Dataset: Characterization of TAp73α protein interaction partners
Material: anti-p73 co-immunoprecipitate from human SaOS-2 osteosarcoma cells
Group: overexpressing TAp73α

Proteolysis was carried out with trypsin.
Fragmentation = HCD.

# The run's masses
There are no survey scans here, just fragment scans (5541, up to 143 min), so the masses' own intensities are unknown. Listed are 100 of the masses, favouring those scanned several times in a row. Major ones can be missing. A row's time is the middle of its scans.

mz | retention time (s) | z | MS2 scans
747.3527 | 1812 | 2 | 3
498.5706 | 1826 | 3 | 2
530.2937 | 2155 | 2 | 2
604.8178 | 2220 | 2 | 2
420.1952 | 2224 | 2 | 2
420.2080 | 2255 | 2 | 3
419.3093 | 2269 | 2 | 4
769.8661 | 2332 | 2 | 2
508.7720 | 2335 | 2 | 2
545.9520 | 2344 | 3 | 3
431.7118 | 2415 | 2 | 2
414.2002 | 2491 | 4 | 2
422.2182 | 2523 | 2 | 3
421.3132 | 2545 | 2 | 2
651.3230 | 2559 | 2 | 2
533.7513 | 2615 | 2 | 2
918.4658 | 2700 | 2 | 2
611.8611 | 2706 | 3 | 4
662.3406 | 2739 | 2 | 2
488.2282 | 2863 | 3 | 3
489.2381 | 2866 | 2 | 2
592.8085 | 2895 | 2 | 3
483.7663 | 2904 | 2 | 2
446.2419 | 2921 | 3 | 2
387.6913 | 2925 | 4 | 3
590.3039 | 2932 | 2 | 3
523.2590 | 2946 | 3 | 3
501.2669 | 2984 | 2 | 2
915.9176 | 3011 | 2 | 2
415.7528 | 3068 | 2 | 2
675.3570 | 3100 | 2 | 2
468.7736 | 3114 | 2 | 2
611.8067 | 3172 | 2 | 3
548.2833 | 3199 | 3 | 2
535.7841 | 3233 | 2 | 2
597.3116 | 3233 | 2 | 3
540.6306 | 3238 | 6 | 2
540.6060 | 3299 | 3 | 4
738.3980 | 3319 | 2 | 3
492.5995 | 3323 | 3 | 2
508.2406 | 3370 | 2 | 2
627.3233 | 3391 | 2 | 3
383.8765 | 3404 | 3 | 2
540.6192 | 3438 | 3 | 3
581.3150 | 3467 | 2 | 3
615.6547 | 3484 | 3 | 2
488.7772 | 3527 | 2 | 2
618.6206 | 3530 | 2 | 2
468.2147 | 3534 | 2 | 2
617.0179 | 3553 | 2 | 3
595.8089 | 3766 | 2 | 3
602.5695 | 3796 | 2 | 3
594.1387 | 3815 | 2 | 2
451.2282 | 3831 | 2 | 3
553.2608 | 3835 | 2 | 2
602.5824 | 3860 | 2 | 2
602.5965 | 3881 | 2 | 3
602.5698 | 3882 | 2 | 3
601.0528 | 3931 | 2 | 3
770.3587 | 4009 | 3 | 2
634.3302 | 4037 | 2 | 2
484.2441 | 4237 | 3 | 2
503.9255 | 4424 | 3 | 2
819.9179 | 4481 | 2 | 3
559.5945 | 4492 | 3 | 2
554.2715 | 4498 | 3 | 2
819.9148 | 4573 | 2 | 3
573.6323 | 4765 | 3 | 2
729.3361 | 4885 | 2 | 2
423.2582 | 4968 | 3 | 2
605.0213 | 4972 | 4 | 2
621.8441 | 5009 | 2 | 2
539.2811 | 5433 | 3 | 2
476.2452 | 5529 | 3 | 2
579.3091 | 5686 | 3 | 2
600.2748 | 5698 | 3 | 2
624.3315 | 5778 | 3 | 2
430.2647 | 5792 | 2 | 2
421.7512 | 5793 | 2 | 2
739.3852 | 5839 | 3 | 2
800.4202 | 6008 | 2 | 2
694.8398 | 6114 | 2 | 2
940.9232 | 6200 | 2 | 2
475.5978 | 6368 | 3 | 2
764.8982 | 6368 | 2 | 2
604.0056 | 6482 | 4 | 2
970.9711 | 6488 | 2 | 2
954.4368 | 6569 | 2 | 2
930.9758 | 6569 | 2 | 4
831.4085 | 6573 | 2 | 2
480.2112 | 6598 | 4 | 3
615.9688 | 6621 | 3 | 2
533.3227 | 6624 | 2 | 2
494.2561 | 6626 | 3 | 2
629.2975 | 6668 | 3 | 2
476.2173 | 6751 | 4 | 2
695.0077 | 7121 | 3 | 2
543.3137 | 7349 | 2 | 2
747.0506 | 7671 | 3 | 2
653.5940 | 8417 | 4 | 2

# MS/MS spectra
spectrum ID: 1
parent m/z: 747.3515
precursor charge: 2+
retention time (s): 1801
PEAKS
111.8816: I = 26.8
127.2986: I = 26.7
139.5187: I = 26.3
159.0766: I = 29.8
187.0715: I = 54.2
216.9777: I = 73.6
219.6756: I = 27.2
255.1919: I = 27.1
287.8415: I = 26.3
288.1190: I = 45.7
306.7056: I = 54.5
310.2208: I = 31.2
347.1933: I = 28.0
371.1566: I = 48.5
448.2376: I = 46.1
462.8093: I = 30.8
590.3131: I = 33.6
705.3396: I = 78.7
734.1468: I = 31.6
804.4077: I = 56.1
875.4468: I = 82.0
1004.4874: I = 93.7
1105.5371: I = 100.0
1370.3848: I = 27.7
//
Annotation:
mz,ion
347.19,y3 +AEK
448.24,y4 +T
590.31,y6 +AA
705.34,y7 +D
804.41,y8 +V
875.45,y9 +A
1004.49,y10 +E
1105.54,y11 +T
187.07,b2 +GE
288.12,b3 +T
371.16,b4-H2O
159.08,a2
Proposed sequence: GETTTEAVDAATAEK
Probability: 0.99
From: Immunoglobulin G-binding protein G (spg, P06654, Streptococcus sp.), a common contaminant

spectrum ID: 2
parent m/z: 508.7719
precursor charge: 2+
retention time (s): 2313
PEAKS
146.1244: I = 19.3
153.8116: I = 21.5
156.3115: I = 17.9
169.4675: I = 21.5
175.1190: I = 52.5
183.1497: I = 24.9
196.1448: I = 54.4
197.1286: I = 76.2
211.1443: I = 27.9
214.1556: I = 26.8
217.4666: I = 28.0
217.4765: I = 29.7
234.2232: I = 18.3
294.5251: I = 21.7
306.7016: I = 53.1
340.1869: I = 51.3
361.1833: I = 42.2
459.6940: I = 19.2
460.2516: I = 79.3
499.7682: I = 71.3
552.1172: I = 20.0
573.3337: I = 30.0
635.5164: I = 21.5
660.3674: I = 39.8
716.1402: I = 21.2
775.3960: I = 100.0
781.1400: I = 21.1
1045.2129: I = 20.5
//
Annotation:
mz,ion
175.12,y1 +R
361.18,y3 +GE
460.25,y4 +V
573.33,y5 +I
660.37,y6 +S
775.40,y7 +D
214.16,a2
499.77,prec-H2O^2
Proposed sequence: QLDSIVGER
Probability: 0.99
From: Keratin, type II cytoskeletal 5 (KRT5, P13647) (or a close relative), a common contaminant

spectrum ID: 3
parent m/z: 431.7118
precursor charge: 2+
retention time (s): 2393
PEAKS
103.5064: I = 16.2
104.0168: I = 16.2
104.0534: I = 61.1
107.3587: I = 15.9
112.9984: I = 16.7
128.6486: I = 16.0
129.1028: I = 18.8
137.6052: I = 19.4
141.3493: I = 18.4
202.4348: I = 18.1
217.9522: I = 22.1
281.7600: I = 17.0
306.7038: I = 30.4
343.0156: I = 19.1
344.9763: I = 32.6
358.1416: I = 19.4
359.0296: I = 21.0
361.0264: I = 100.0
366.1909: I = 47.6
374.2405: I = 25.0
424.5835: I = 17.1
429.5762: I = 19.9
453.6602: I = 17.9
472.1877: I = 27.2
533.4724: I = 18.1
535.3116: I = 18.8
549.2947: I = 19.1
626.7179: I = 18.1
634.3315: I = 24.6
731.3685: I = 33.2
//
Annotation:
mz,ion
374.24,y3 +NIK
634.33,y5 +EM
731.37,y6 +P
366.19,y6^2
358.14,b3 +MPE
129.10,y1-H2O
472.19,int. PEMN
104.05,imm(M)
Proposed sequence: MPEMNIK
Probability: 0.90
From: Neuroblast differentiation-associated protein AHNAK (AHNAK, Q09666)

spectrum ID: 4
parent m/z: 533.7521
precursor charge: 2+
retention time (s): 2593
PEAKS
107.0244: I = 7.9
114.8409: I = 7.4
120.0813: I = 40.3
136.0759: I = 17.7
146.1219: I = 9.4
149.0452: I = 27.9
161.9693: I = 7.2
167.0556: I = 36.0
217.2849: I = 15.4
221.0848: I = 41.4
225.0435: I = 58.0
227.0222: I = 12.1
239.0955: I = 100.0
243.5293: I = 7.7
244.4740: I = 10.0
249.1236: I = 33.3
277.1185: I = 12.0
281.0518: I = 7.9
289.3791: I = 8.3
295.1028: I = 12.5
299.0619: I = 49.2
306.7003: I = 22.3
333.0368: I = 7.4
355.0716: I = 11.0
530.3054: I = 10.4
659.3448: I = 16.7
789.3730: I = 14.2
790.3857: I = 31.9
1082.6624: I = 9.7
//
Annotation:
mz,ion
530.31,y4
659.34,y5 +E
790.39,y6 +M
277.12,b2 +FE
249.12,a2
120.08,imm(F)
Proposed sequence: FEMEQNLR
Probability: 0.90
From: Keratin, type I cytoskeletal 9 (KRT9, P35527) (or a close relative), a common contaminant

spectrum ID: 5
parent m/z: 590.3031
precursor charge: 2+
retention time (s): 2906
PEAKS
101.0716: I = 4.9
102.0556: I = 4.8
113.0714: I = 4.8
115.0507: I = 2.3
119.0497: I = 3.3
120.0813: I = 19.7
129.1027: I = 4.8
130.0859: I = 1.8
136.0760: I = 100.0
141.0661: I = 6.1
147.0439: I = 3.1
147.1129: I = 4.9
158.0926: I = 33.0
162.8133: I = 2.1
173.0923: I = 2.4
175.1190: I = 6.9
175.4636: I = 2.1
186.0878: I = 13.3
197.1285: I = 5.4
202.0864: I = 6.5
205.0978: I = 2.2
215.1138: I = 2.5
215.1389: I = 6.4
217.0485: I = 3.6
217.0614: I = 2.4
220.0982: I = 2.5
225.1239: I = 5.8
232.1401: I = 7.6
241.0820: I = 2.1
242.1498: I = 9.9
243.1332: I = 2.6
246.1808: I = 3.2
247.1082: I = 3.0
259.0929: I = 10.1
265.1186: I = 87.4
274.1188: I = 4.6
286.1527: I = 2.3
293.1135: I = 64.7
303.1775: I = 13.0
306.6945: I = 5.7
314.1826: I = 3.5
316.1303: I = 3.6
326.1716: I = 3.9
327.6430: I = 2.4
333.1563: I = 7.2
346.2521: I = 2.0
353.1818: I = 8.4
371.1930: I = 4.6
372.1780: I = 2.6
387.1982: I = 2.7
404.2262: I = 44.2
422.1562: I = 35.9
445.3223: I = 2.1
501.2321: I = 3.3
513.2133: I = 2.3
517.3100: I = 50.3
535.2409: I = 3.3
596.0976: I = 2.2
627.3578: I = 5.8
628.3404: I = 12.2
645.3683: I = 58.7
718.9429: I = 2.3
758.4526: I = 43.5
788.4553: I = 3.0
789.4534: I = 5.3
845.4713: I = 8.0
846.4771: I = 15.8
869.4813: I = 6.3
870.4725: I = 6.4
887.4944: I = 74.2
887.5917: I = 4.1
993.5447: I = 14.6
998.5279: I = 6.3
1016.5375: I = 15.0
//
Annotation:
mz,ion
175.12,y1 +R
232.14,y2 +G
303.18,y3 +A
404.23,y4 +T
517.31,y5 +I
645.37,y6 +Q
758.45,y7 +L
887.49,y8 +E
1016.54,y9 +E
293.11,b2 +YE
422.16,b3 +E
535.24,b4 +L
158.09,y1-NH3
215.11,y2-NH3
286.15,y3-NH3
387.20,y4-NH3
627.36,y6-H2O
628.34,y6-NH3
314.18,y6-H2O^2
869.48,y8-H2O
870.47,y8-NH3
998.53,y9-H2O
265.12,a2
173.09,int. TA
197.13,int. IT-H2O
215.14,int. IT
225.12,int. EL-H2O
241.08,int. EE-H2O
242.15,int. LQ
243.13,int. EL
259.09,int. EE
353.18,int. ELQ-H2O
371.19,int. ELQ
372.18,int. EEL
101.07,imm(Q)
102.06,imm(E)
136.08,imm(Y)
Proposed sequence: YEELQITAGR
Probability: 0.99
From: Keratin, type II cytoskeletal 1 (KRT1, P04264) (or a close relative), a common contaminant

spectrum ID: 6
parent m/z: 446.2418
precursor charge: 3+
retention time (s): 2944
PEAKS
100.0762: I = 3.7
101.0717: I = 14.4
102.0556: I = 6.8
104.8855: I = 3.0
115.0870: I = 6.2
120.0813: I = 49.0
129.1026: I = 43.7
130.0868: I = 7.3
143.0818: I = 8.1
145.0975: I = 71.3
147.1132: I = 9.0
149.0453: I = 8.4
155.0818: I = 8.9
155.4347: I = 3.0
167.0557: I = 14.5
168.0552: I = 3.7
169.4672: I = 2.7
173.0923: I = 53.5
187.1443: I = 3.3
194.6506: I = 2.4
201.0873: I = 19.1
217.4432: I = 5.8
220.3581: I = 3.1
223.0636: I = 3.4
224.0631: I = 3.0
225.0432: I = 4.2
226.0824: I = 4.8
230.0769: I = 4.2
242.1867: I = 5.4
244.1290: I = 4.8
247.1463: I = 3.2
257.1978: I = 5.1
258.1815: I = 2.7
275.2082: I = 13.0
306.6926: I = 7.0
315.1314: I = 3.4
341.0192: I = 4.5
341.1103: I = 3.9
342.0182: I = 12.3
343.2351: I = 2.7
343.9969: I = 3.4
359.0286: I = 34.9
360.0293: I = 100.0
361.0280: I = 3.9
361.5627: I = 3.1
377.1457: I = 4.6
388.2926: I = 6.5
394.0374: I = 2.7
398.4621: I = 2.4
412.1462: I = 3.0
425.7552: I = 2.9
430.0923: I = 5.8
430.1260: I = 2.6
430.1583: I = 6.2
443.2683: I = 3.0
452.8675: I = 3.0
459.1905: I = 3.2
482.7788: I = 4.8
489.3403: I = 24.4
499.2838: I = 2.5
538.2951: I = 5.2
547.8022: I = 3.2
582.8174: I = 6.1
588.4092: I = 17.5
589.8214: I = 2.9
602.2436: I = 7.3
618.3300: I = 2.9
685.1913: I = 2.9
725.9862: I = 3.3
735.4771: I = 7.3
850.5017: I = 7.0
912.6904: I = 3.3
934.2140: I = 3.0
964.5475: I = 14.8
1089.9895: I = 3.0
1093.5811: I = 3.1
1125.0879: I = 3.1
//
Annotation:
mz,ion
147.11,y1 +K
275.21,y2 +K
388.29,y3 +L
194.65,y3^2
489.34,y4 +T
588.41,y5 +V
735.48,y6 +F
850.50,y7 +D
425.76,y7^2
964.55,y8 +N
482.78,y8^2
1093.58,y9 +E
582.82,y10^2 +A
618.33,y11^2 +A
173.09,b2 +TA
244.13,b3 +A
602.24,b6 +END
129.10,y1-H2O
130.09,y1-NH3
257.20,y2-H2O
258.18,y2-NH3
538.30,y9-H2O^2
155.08,b2-H2O
145.10,a2
115.09,int. AA-CO
143.08,int. AA
201.09,int. AE
230.08,int. ND
242.19,int. LK
247.15,int. FV
315.13,int. AEN
343.24,int. TLK
377.15,int. NDF
430.16,int. AEND
102.06,imm(E)
120.08,imm(F)
Proposed sequence: TAAENDFVTLKK
Probability: 0.99
From: Keratin, type II cytoskeletal 2 epidermal (KRT2, P35908) (or a close relative), a common contaminant

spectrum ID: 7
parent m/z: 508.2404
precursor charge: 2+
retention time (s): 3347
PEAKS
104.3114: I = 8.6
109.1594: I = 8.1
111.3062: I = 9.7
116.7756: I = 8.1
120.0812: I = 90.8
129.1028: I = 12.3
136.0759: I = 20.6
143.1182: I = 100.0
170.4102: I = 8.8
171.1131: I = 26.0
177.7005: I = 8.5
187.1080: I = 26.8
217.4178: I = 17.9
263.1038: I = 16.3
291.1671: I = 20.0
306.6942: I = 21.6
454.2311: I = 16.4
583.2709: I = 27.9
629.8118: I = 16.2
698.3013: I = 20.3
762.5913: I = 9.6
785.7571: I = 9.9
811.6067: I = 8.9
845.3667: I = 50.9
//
Annotation:
mz,ion
291.17,y3 +GSK
454.23,y4 +Y
583.27,y5 +E
698.30,y6 +D
845.37,y7 +F
171.11,b2 +GL
129.10,y1-H2O
143.12,a2
263.10,int. FD
120.08,imm(F)
136.08,imm(Y)
Proposed sequence: GLFDEYGSK
Probability: 0.99
From: Endoplasmin (HSP90B1, P14625) (or a close relative)

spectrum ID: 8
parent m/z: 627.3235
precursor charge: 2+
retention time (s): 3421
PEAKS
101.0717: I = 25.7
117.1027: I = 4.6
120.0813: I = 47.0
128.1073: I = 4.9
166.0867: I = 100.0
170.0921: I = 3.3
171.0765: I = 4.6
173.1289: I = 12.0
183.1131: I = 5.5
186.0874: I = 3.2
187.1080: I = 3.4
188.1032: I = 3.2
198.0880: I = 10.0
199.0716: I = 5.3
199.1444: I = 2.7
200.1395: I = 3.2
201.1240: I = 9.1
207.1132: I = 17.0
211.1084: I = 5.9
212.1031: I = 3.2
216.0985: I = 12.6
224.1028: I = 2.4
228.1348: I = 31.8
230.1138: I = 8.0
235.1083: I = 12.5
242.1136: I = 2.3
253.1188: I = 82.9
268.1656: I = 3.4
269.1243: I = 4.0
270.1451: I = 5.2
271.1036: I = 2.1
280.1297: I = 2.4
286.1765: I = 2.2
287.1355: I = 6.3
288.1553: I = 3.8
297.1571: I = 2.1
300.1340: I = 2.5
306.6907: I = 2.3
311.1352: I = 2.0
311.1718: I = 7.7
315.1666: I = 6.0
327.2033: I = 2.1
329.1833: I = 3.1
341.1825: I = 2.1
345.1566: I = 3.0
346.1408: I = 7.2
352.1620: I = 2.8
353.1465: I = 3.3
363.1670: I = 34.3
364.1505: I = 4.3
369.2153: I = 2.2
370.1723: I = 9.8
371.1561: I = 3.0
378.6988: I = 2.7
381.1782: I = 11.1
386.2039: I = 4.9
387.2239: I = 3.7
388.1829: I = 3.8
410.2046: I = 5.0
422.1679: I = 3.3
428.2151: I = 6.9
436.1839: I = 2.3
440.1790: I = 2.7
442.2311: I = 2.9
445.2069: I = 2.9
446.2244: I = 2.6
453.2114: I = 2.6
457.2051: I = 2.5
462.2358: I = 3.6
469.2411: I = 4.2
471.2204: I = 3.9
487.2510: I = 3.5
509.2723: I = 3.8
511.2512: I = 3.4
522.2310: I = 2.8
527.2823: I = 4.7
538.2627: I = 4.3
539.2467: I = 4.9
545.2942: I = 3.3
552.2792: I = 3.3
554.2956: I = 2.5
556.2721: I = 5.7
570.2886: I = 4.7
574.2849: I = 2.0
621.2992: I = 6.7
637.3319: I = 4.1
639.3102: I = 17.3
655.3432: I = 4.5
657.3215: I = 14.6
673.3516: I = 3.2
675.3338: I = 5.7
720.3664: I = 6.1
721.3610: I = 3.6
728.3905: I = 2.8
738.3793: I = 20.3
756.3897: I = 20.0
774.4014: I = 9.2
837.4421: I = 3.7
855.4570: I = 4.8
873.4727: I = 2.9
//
Annotation:
mz,ion
166.09,y1 +F
253.12,y2 +S
381.18,y3 +Q
201.12,b2 +VT
329.18,b3 +Q
386.20,b4 +G
487.25,b5 +T
675.33,b7 +TS
774.40,b8 +V
873.47,b9 +V
235.11,y2-H2O
363.17,y3-H2O
364.15,y3-NH3
462.24,y4-H2O
183.11,b2-H2O
311.17,b3-H2O
469.24,b5-H2O
570.29,b6-H2O
657.32,b7-H2O
756.39,b8-H2O
855.46,b9-H2O
173.13,a2
186.09,int. QG
187.11,int. SV
188.10,int. QS-CO
198.09,int. QS-H2O
199.14,int. VV
200.14,int. VQ-CO
212.10,int. TQ-H2O
216.10,int. QS
228.13,int. VQ
230.11,int. TQ
268.17,int. SVV-H2O
269.12,int. TQG-H2O
270.15,int. TSV-H2O
286.18,int. SVV
287.14,int. TQG
288.16,int. TSV
297.16,int. VQS-H2O
315.17,int. VQS
327.20,int. VVQ
387.22,int. TSVV
388.18,int. TQGT
101.07,imm(Q)
120.08,imm(F)
Proposed sequence: VTQGTTSVVQSF
Probability: 0.99

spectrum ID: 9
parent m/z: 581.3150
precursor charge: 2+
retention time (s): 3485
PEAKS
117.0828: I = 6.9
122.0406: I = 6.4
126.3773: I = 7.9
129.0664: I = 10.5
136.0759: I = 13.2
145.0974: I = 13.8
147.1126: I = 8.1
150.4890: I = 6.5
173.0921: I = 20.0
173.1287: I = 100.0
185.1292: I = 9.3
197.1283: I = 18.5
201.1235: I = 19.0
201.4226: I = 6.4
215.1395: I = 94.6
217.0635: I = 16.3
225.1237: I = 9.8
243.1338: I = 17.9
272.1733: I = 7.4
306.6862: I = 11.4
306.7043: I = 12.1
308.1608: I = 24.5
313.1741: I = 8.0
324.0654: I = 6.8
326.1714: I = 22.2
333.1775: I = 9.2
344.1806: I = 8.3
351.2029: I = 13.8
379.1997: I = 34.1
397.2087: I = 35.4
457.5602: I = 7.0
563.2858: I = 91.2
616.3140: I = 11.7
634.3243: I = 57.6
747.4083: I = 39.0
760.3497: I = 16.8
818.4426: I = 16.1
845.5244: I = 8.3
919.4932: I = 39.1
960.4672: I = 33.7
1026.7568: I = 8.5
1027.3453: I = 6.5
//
Annotation:
mz,ion
147.11,y1 +K
379.20,y3 +TM
563.29,y5 +PS
634.32,y6 +A
747.41,y7 +L
818.44,y8 +A
919.49,y9 +T
243.13,b2 +EI
344.18,b3 +T
616.31,y6-H2O
225.12,b2-H2O
326.17,b3-H2O
397.21,b4-H2O
215.14,a2
145.10,int. TA-CO
173.09,int. TA
185.13,int. AL
Proposed sequence: EITALAPSTMK
Probability: 0.99
From: Actin, cytoplasmic 2 (ACTG1, P63261) (or a close relative)

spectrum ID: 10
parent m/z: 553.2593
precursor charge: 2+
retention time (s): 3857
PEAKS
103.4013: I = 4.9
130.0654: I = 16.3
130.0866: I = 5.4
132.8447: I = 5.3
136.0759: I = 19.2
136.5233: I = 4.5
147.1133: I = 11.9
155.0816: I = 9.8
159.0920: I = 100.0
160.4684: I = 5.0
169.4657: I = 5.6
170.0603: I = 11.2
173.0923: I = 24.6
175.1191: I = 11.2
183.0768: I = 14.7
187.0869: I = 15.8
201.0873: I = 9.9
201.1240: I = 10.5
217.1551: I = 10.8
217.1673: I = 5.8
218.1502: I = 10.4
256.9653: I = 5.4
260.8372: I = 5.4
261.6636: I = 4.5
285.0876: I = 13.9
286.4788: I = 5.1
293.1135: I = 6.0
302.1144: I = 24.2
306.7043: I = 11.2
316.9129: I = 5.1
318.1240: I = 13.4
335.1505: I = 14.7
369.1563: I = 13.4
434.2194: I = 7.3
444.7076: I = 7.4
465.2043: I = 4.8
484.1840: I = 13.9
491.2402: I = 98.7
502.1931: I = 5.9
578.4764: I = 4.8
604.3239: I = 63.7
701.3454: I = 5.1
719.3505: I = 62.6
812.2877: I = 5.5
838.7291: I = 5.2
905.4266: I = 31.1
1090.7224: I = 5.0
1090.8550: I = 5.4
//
Annotation:
mz,ion
175.12,y1 +R
335.15,y2 +C[Carbamidomethyl]
434.22,y3 +V
491.24,y4 +G
604.32,y5 +L
719.35,y6 +D
905.43,y7 +W
201.09,b2 +EA
502.19,b4 +WD
318.12,y2-NH3
701.35,y6-H2O
444.71,y7-NH3^2
183.08,b2-H2O
369.16,b3-H2O
484.18,b4-H2O
173.09,a2
302.11,int. WD
159.09,imm(W)
Proposed sequence: EAWDLGVC[Carbamidomethyl]R
Probability: 0.99
From: E3 ubiquitin-protein ligase TRIM21 (TRIM21, P19474)

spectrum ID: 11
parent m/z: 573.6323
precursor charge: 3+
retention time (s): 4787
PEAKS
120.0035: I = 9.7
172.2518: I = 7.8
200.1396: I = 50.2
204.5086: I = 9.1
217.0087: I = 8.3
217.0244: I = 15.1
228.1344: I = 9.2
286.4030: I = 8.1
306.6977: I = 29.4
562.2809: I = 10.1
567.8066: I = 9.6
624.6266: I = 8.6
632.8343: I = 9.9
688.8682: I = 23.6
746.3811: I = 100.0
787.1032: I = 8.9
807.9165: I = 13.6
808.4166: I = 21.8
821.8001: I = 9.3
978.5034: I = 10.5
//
Annotation:
mz,ion
978.50,y8
567.81,y9^2 +R
688.87,y11^2 +IE
746.38,y12^2 +D
228.13,b2 +NL
200.14,a2
Proposed sequence: NLDIERPTYTNLNR
Probability: 0.90
From: Tubulin alpha-1B chain (TUBA1B, P68363) (or a close relative)

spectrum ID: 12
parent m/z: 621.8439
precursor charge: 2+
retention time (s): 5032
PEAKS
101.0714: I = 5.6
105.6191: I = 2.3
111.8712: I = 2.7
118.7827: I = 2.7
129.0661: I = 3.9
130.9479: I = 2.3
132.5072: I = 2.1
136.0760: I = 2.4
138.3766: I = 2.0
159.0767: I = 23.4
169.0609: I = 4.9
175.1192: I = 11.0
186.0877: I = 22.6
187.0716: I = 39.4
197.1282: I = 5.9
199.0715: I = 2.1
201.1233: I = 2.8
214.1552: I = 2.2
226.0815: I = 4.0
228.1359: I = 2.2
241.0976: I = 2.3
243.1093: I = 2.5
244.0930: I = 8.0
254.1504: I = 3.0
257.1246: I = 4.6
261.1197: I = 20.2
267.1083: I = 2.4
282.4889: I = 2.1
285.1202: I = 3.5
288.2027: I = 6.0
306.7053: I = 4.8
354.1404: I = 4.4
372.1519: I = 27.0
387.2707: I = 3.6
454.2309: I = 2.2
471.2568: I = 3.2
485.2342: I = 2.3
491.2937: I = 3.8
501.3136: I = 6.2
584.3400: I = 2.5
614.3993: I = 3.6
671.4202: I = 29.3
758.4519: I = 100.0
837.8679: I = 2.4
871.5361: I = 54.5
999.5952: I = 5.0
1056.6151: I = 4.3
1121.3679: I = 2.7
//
Annotation:
mz,ion
175.12,y1 +R
288.20,y2 +L
387.27,y3 +V
501.31,y4 +N
614.40,y5 +L
671.42,y6 +G
758.45,y7 +S
871.54,y8 +I
999.60,y9 +Q
1056.62,y10 +G
187.07,b2 +DA
244.09,b3 +G
372.15,b4 +Q
485.23,b5 +I
491.29,y9-H2O^2
169.06,b2-H2O
226.08,b3-H2O
354.14,b4-H2O
159.08,a2
129.07,int. AG
186.09,int. GQ
201.12,int. IS
228.14,int. LN
257.12,int. AGQ
101.07,imm(Q)
Proposed sequence: DAGQISGLNVLR
Probability: 0.99
From: Stress-70 protein, mitochondrial (HSPA9, P38646)

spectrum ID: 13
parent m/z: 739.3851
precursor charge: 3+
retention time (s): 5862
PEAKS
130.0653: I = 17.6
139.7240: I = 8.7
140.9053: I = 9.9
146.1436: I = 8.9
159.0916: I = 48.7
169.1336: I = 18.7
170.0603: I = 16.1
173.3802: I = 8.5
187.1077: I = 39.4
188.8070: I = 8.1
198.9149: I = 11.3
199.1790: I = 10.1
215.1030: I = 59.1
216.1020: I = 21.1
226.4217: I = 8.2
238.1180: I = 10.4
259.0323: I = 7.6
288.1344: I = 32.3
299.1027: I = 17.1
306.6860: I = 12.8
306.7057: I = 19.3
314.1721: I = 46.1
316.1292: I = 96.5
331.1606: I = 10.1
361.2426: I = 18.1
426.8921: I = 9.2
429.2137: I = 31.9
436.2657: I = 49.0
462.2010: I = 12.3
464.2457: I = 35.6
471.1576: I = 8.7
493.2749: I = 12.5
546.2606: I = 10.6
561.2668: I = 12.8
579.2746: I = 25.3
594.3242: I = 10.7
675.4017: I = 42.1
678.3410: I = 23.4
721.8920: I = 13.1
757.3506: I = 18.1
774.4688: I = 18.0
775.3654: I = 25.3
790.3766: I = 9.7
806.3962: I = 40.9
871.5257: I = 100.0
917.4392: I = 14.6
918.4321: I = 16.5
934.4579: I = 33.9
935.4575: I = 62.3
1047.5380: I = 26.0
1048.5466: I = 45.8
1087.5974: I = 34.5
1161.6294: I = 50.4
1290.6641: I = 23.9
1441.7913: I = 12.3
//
Annotation:
mz,ion
361.24,y3 +TIK
675.40,y7
774.47,y8 +V
871.53,y9 +P
436.27,y9^2
1087.60,y11 +SE
1441.79,y15
215.10,b2 +DV
314.17,b3 +V
546.26,b5 +MT
775.37,b7 +QT
757.35,b7-H2O
187.11,a2
331.16,int. TQT
462.20,int. MTQT
Proposed sequence: DVVMTQTPASVSEPVGGTVTIK
Probability: 0.90

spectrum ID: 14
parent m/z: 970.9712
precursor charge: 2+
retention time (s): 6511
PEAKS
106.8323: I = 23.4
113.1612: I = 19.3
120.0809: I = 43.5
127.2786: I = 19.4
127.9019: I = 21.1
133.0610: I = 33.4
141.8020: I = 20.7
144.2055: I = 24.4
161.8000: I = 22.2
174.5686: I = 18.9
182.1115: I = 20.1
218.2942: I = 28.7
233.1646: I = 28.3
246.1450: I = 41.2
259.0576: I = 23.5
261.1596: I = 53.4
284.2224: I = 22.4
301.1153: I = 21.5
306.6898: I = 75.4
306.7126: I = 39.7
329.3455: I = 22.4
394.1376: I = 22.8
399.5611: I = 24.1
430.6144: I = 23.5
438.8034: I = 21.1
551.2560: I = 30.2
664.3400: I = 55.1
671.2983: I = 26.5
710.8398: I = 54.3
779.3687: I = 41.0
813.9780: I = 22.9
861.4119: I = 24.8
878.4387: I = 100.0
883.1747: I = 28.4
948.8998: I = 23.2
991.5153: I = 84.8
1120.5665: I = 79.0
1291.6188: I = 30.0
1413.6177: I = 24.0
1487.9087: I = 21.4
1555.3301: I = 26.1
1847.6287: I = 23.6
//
Annotation:
mz,ion
133.06,y1 +N
246.15,y2 +I
551.26,b5
664.34,b6 +I
779.37,b7 +D
878.44,b8 +V
991.52,b9 +L
1120.57,b10 +E
1291.62,b12 +GN
710.84,b13^2 +E
861.41,b8-NH3
233.16,int. FI-CO
261.16,int. FI
301.12,int. EGN
120.08,imm(F)
Proposed sequence: LGEHNIDVLEGNEQFIN
Probability: 0.99
From: Trypsin (P00761, Sus scrofa), a common contaminant

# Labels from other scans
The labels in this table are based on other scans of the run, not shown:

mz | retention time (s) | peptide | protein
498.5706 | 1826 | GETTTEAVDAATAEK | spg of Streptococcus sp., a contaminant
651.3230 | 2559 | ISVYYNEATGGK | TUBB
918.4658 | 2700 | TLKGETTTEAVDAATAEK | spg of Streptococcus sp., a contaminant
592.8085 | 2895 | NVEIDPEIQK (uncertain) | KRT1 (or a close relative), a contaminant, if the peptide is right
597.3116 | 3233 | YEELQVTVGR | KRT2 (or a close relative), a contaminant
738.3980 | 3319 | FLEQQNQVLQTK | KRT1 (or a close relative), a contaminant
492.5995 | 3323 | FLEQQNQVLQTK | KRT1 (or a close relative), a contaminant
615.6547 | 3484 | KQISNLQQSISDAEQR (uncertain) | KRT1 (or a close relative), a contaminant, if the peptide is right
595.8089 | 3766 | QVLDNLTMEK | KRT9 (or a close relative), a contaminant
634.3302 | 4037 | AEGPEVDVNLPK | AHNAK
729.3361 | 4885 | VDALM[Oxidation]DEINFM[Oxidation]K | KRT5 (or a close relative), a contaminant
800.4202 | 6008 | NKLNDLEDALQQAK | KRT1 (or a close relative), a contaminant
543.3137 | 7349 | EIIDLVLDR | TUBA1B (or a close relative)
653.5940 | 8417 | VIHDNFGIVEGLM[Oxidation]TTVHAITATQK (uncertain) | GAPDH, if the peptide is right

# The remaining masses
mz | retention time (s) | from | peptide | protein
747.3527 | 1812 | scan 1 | GETTTEAVDAATAEK | spg of Streptococcus sp., a contaminant
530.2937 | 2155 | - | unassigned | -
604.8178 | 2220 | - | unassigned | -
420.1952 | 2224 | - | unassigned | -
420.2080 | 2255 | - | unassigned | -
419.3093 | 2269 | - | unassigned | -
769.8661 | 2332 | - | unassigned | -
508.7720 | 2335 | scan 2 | QLDSIVGER | KRT5 (or a close relative), a contaminant
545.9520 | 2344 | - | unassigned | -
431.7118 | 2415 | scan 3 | MPEMNIK | AHNAK
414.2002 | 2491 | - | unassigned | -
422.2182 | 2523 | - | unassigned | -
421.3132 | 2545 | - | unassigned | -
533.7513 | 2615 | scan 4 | FEMEQNLR | KRT9 (or a close relative), a contaminant
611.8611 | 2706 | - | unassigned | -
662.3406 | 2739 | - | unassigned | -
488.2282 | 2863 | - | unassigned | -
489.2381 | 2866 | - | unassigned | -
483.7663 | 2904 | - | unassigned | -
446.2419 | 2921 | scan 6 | TAAENDFVTLKK | KRT2 (or a close relative), a contaminant
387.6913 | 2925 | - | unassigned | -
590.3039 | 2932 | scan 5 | YEELQITAGR | KRT1 (or a close relative), a contaminant
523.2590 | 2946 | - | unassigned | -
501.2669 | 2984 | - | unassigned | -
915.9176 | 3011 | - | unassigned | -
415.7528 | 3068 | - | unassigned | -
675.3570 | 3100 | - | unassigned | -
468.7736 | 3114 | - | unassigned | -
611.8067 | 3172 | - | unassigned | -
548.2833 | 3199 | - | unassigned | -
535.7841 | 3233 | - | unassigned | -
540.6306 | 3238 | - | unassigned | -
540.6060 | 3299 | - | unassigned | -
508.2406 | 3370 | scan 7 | GLFDEYGSK | HSP90B1 (or a close relative)
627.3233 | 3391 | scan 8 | VTQGTTSVVQSF | -
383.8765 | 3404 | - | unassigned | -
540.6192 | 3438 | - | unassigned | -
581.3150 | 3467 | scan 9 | EITALAPSTMK | ACTG1 (or a close relative)
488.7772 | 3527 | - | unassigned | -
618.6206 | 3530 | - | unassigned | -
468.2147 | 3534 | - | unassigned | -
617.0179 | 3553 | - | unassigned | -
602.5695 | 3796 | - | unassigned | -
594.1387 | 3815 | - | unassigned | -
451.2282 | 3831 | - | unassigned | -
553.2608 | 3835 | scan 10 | EAWDLGVC[Carbamidomethyl]R | TRIM21
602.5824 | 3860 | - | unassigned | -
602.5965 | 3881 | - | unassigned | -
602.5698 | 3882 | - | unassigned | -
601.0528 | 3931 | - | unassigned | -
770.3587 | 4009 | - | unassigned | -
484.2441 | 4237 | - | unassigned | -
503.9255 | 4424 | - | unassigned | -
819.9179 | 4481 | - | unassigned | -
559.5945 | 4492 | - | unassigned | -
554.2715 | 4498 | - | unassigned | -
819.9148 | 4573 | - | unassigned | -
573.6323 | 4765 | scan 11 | NLDIERPTYTNLNR | TUBA1B (or a close relative)
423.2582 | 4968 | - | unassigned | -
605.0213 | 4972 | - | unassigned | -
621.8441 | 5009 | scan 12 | DAGQISGLNVLR | HSPA9
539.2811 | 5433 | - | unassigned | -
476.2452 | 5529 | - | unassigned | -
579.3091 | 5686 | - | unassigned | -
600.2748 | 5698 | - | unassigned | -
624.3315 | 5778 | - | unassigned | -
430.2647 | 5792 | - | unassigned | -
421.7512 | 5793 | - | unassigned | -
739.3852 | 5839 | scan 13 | DVVMTQTPASVSEPVGGTVTIK | -
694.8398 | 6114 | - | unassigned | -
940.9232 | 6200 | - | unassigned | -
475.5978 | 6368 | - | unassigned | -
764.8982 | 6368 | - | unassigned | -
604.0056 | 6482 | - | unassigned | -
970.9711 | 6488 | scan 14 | LGEHNIDVLEGNEQFIN | Trypsin (P00761) of Sus scrofa, a contaminant
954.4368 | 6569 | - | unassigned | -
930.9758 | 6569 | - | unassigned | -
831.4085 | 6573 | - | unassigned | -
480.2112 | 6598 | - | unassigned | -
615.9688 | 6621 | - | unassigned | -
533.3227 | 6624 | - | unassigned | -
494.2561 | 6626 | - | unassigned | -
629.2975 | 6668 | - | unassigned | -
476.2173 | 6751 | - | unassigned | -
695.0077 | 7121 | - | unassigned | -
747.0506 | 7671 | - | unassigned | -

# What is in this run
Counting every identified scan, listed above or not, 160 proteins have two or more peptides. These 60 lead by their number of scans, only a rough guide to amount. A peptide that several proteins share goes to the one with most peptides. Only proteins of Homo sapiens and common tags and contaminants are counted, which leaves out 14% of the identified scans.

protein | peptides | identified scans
Keratin, type II cytoskeletal 1 (KRT1, P04264), a common contaminant | 22 | 79
Keratin, type I cytoskeletal 9 (KRT9, P35527), a common contaminant | 19 | 52
Keratin, type I cytoskeletal 10 (KRT10, P13645), a common contaminant | 16 | 40
Immunoglobulin G-binding protein G (spg, P06654, Streptococcus sp.), a common contaminant | 12 | 35
Endoplasmic reticulum chaperone BiP (HSPA5, P11021) | 17 | 33
Trypsin (P00761, Sus scrofa), a common contaminant | 8 | 32
Keratin, type II cytoskeletal 2 epidermal (KRT2, P35908), a common contaminant | 13 | 29
Actin, cytoplasmic 2 (ACTG1, P63261) | 10 | 24
Stress-70 protein, mitochondrial (HSPA9, P38646) | 12 | 22
Tumor protein p73 (TP73, O15350) | 10 | 19
Filamin-A (FLNA, P21333) | 18 | 18
Keratin, type II cytoskeletal 5 (KRT5, P13647), a common contaminant | 8 | 18
Neuroblast differentiation-associated protein AHNAK (AHNAK, Q09666) | 16 | 17
Prelamin-A/C (LMNA, P02545) | 14 | 16
Keratin, type I cytoskeletal 14 (KRT14, P02533), a common contaminant | 11 | 16
Heat shock cognate 71 kDa protein (HSPA8, P11142) | 10 | 16
Annexin A2 (ANXA2, P07355) | 9 | 13
Vimentin (VIM, P08670) | 11 | 12
Tubulin alpha-1B chain (TUBA1B, P68363) (or a close relative) | 7 | 12
Heat shock protein HSP 90-beta (HSP90AB1, P08238) | 10 | 11
Progranulin (GRN, P28799) | 7 | 11
Endoplasmin (HSP90B1, P14625) | 9 | 10
ATP synthase F(1) complex subunit alpha, mitochondrial (ATP5F1A, P25705) | 8 | 10
Protein disulfide-isomerase A3 (PDIA3, P30101) | 9 | 9
ATP synthase F(1) complex subunit beta, mitochondrial (ATP5F1B, P06576) | 7 | 9
Protein disulfide-isomerase (P4HB, P07237) | 6 | 9
60 kDa heat shock protein, mitochondrial (HSPD1, P10809) | 6 | 8
Spectrin alpha chain, non-erythrocytic 1 (SPTAN1, Q13813) | 7 | 7
Neutral alpha-glucosidase AB (GANAB, Q14697) | 6 | 7
Keratin, type II cytoskeletal 6C (KRT6C, P48668) (or a close relative), a common contaminant | 6 | 7
Alpha-enolase (ENO1, P06733) | 6 | 7
Tubulin beta-4B chain (TUBB4B, P68371) | 5 | 7
Ras-related protein Rab-1B (RAB1B, Q9H0U4) (or a close relative) | 5 | 7
Keratin, type I cytoskeletal 16 (KRT16, P08779), a common contaminant | 6 | 6
Glucosidase 2 subunit beta (PRKCSH, P14314) | 6 | 6
Glyceraldehyde-3-phosphate dehydrogenase (GAPDH, P04406) | 5 | 6
Peroxiredoxin-1 (PRDX1, Q06830) | 4 | 6
ATPase family AAA domain-containing protein 3A (ATAD3A, Q9NVI7) | 5 | 5
Desmoplakin (DSP, P15924) | 5 | 5
Cytoskeleton-associated protein 4 (CKAP4, Q07065) | 5 | 5
Prolyl 4-hydroxylase subunit alpha-2 (P4HA2, O15460) | 5 | 5
Cathepsin D (CTSD, P07339) | 5 | 5
Probable ATP-dependent RNA helicase DDX5 (DDX5, P17844) | 5 | 5
Protein disulfide-isomerase A4 (PDIA4, P13667) | 5 | 5
Protein disulfide-isomerase A6 (PDIA6, Q15084) | 5 | 5
Transitional endoplasmic reticulum ATPase (VCP, P55072) | 5 | 5
Nucleolin (NCL, P19338) | 5 | 5
Ras-related protein Rab-7a (RAB7A, P51149) | 5 | 5
E3 ubiquitin-protein ligase TRIM21 (TRIM21, P19474) | 5 | 5
Isoform 2 of Tropomyosin alpha-3 chain (TPM3, P06753-2) (or a close relative) | 5 | 5
Albumin (ALB, P02768) | 3 | 5
Tubulin beta chain (TUBB, P07437) | 3 | 5
Calmodulin-1 (CALM1, P0DP23) | 4 | 4
ADP/ATP translocase 2 (SLC25A5, P05141) | 4 | 4
L-lactate dehydrogenase B chain (LDHB, P07195) | 4 | 4
Apolipoprotein A-I (APOA1, P02647) | 4 | 4
Elongation factor 1-gamma (EEF1G, P26641) | 4 | 4
Ribosome-binding protein 1 (RRBP1, Q9P2E9) | 4 | 4
Calnexin (CANX, P27824) | 3 | 4
Elongation factor 1-alpha 1 (EEF1A1, P68104) (or a close relative) | 3 | 4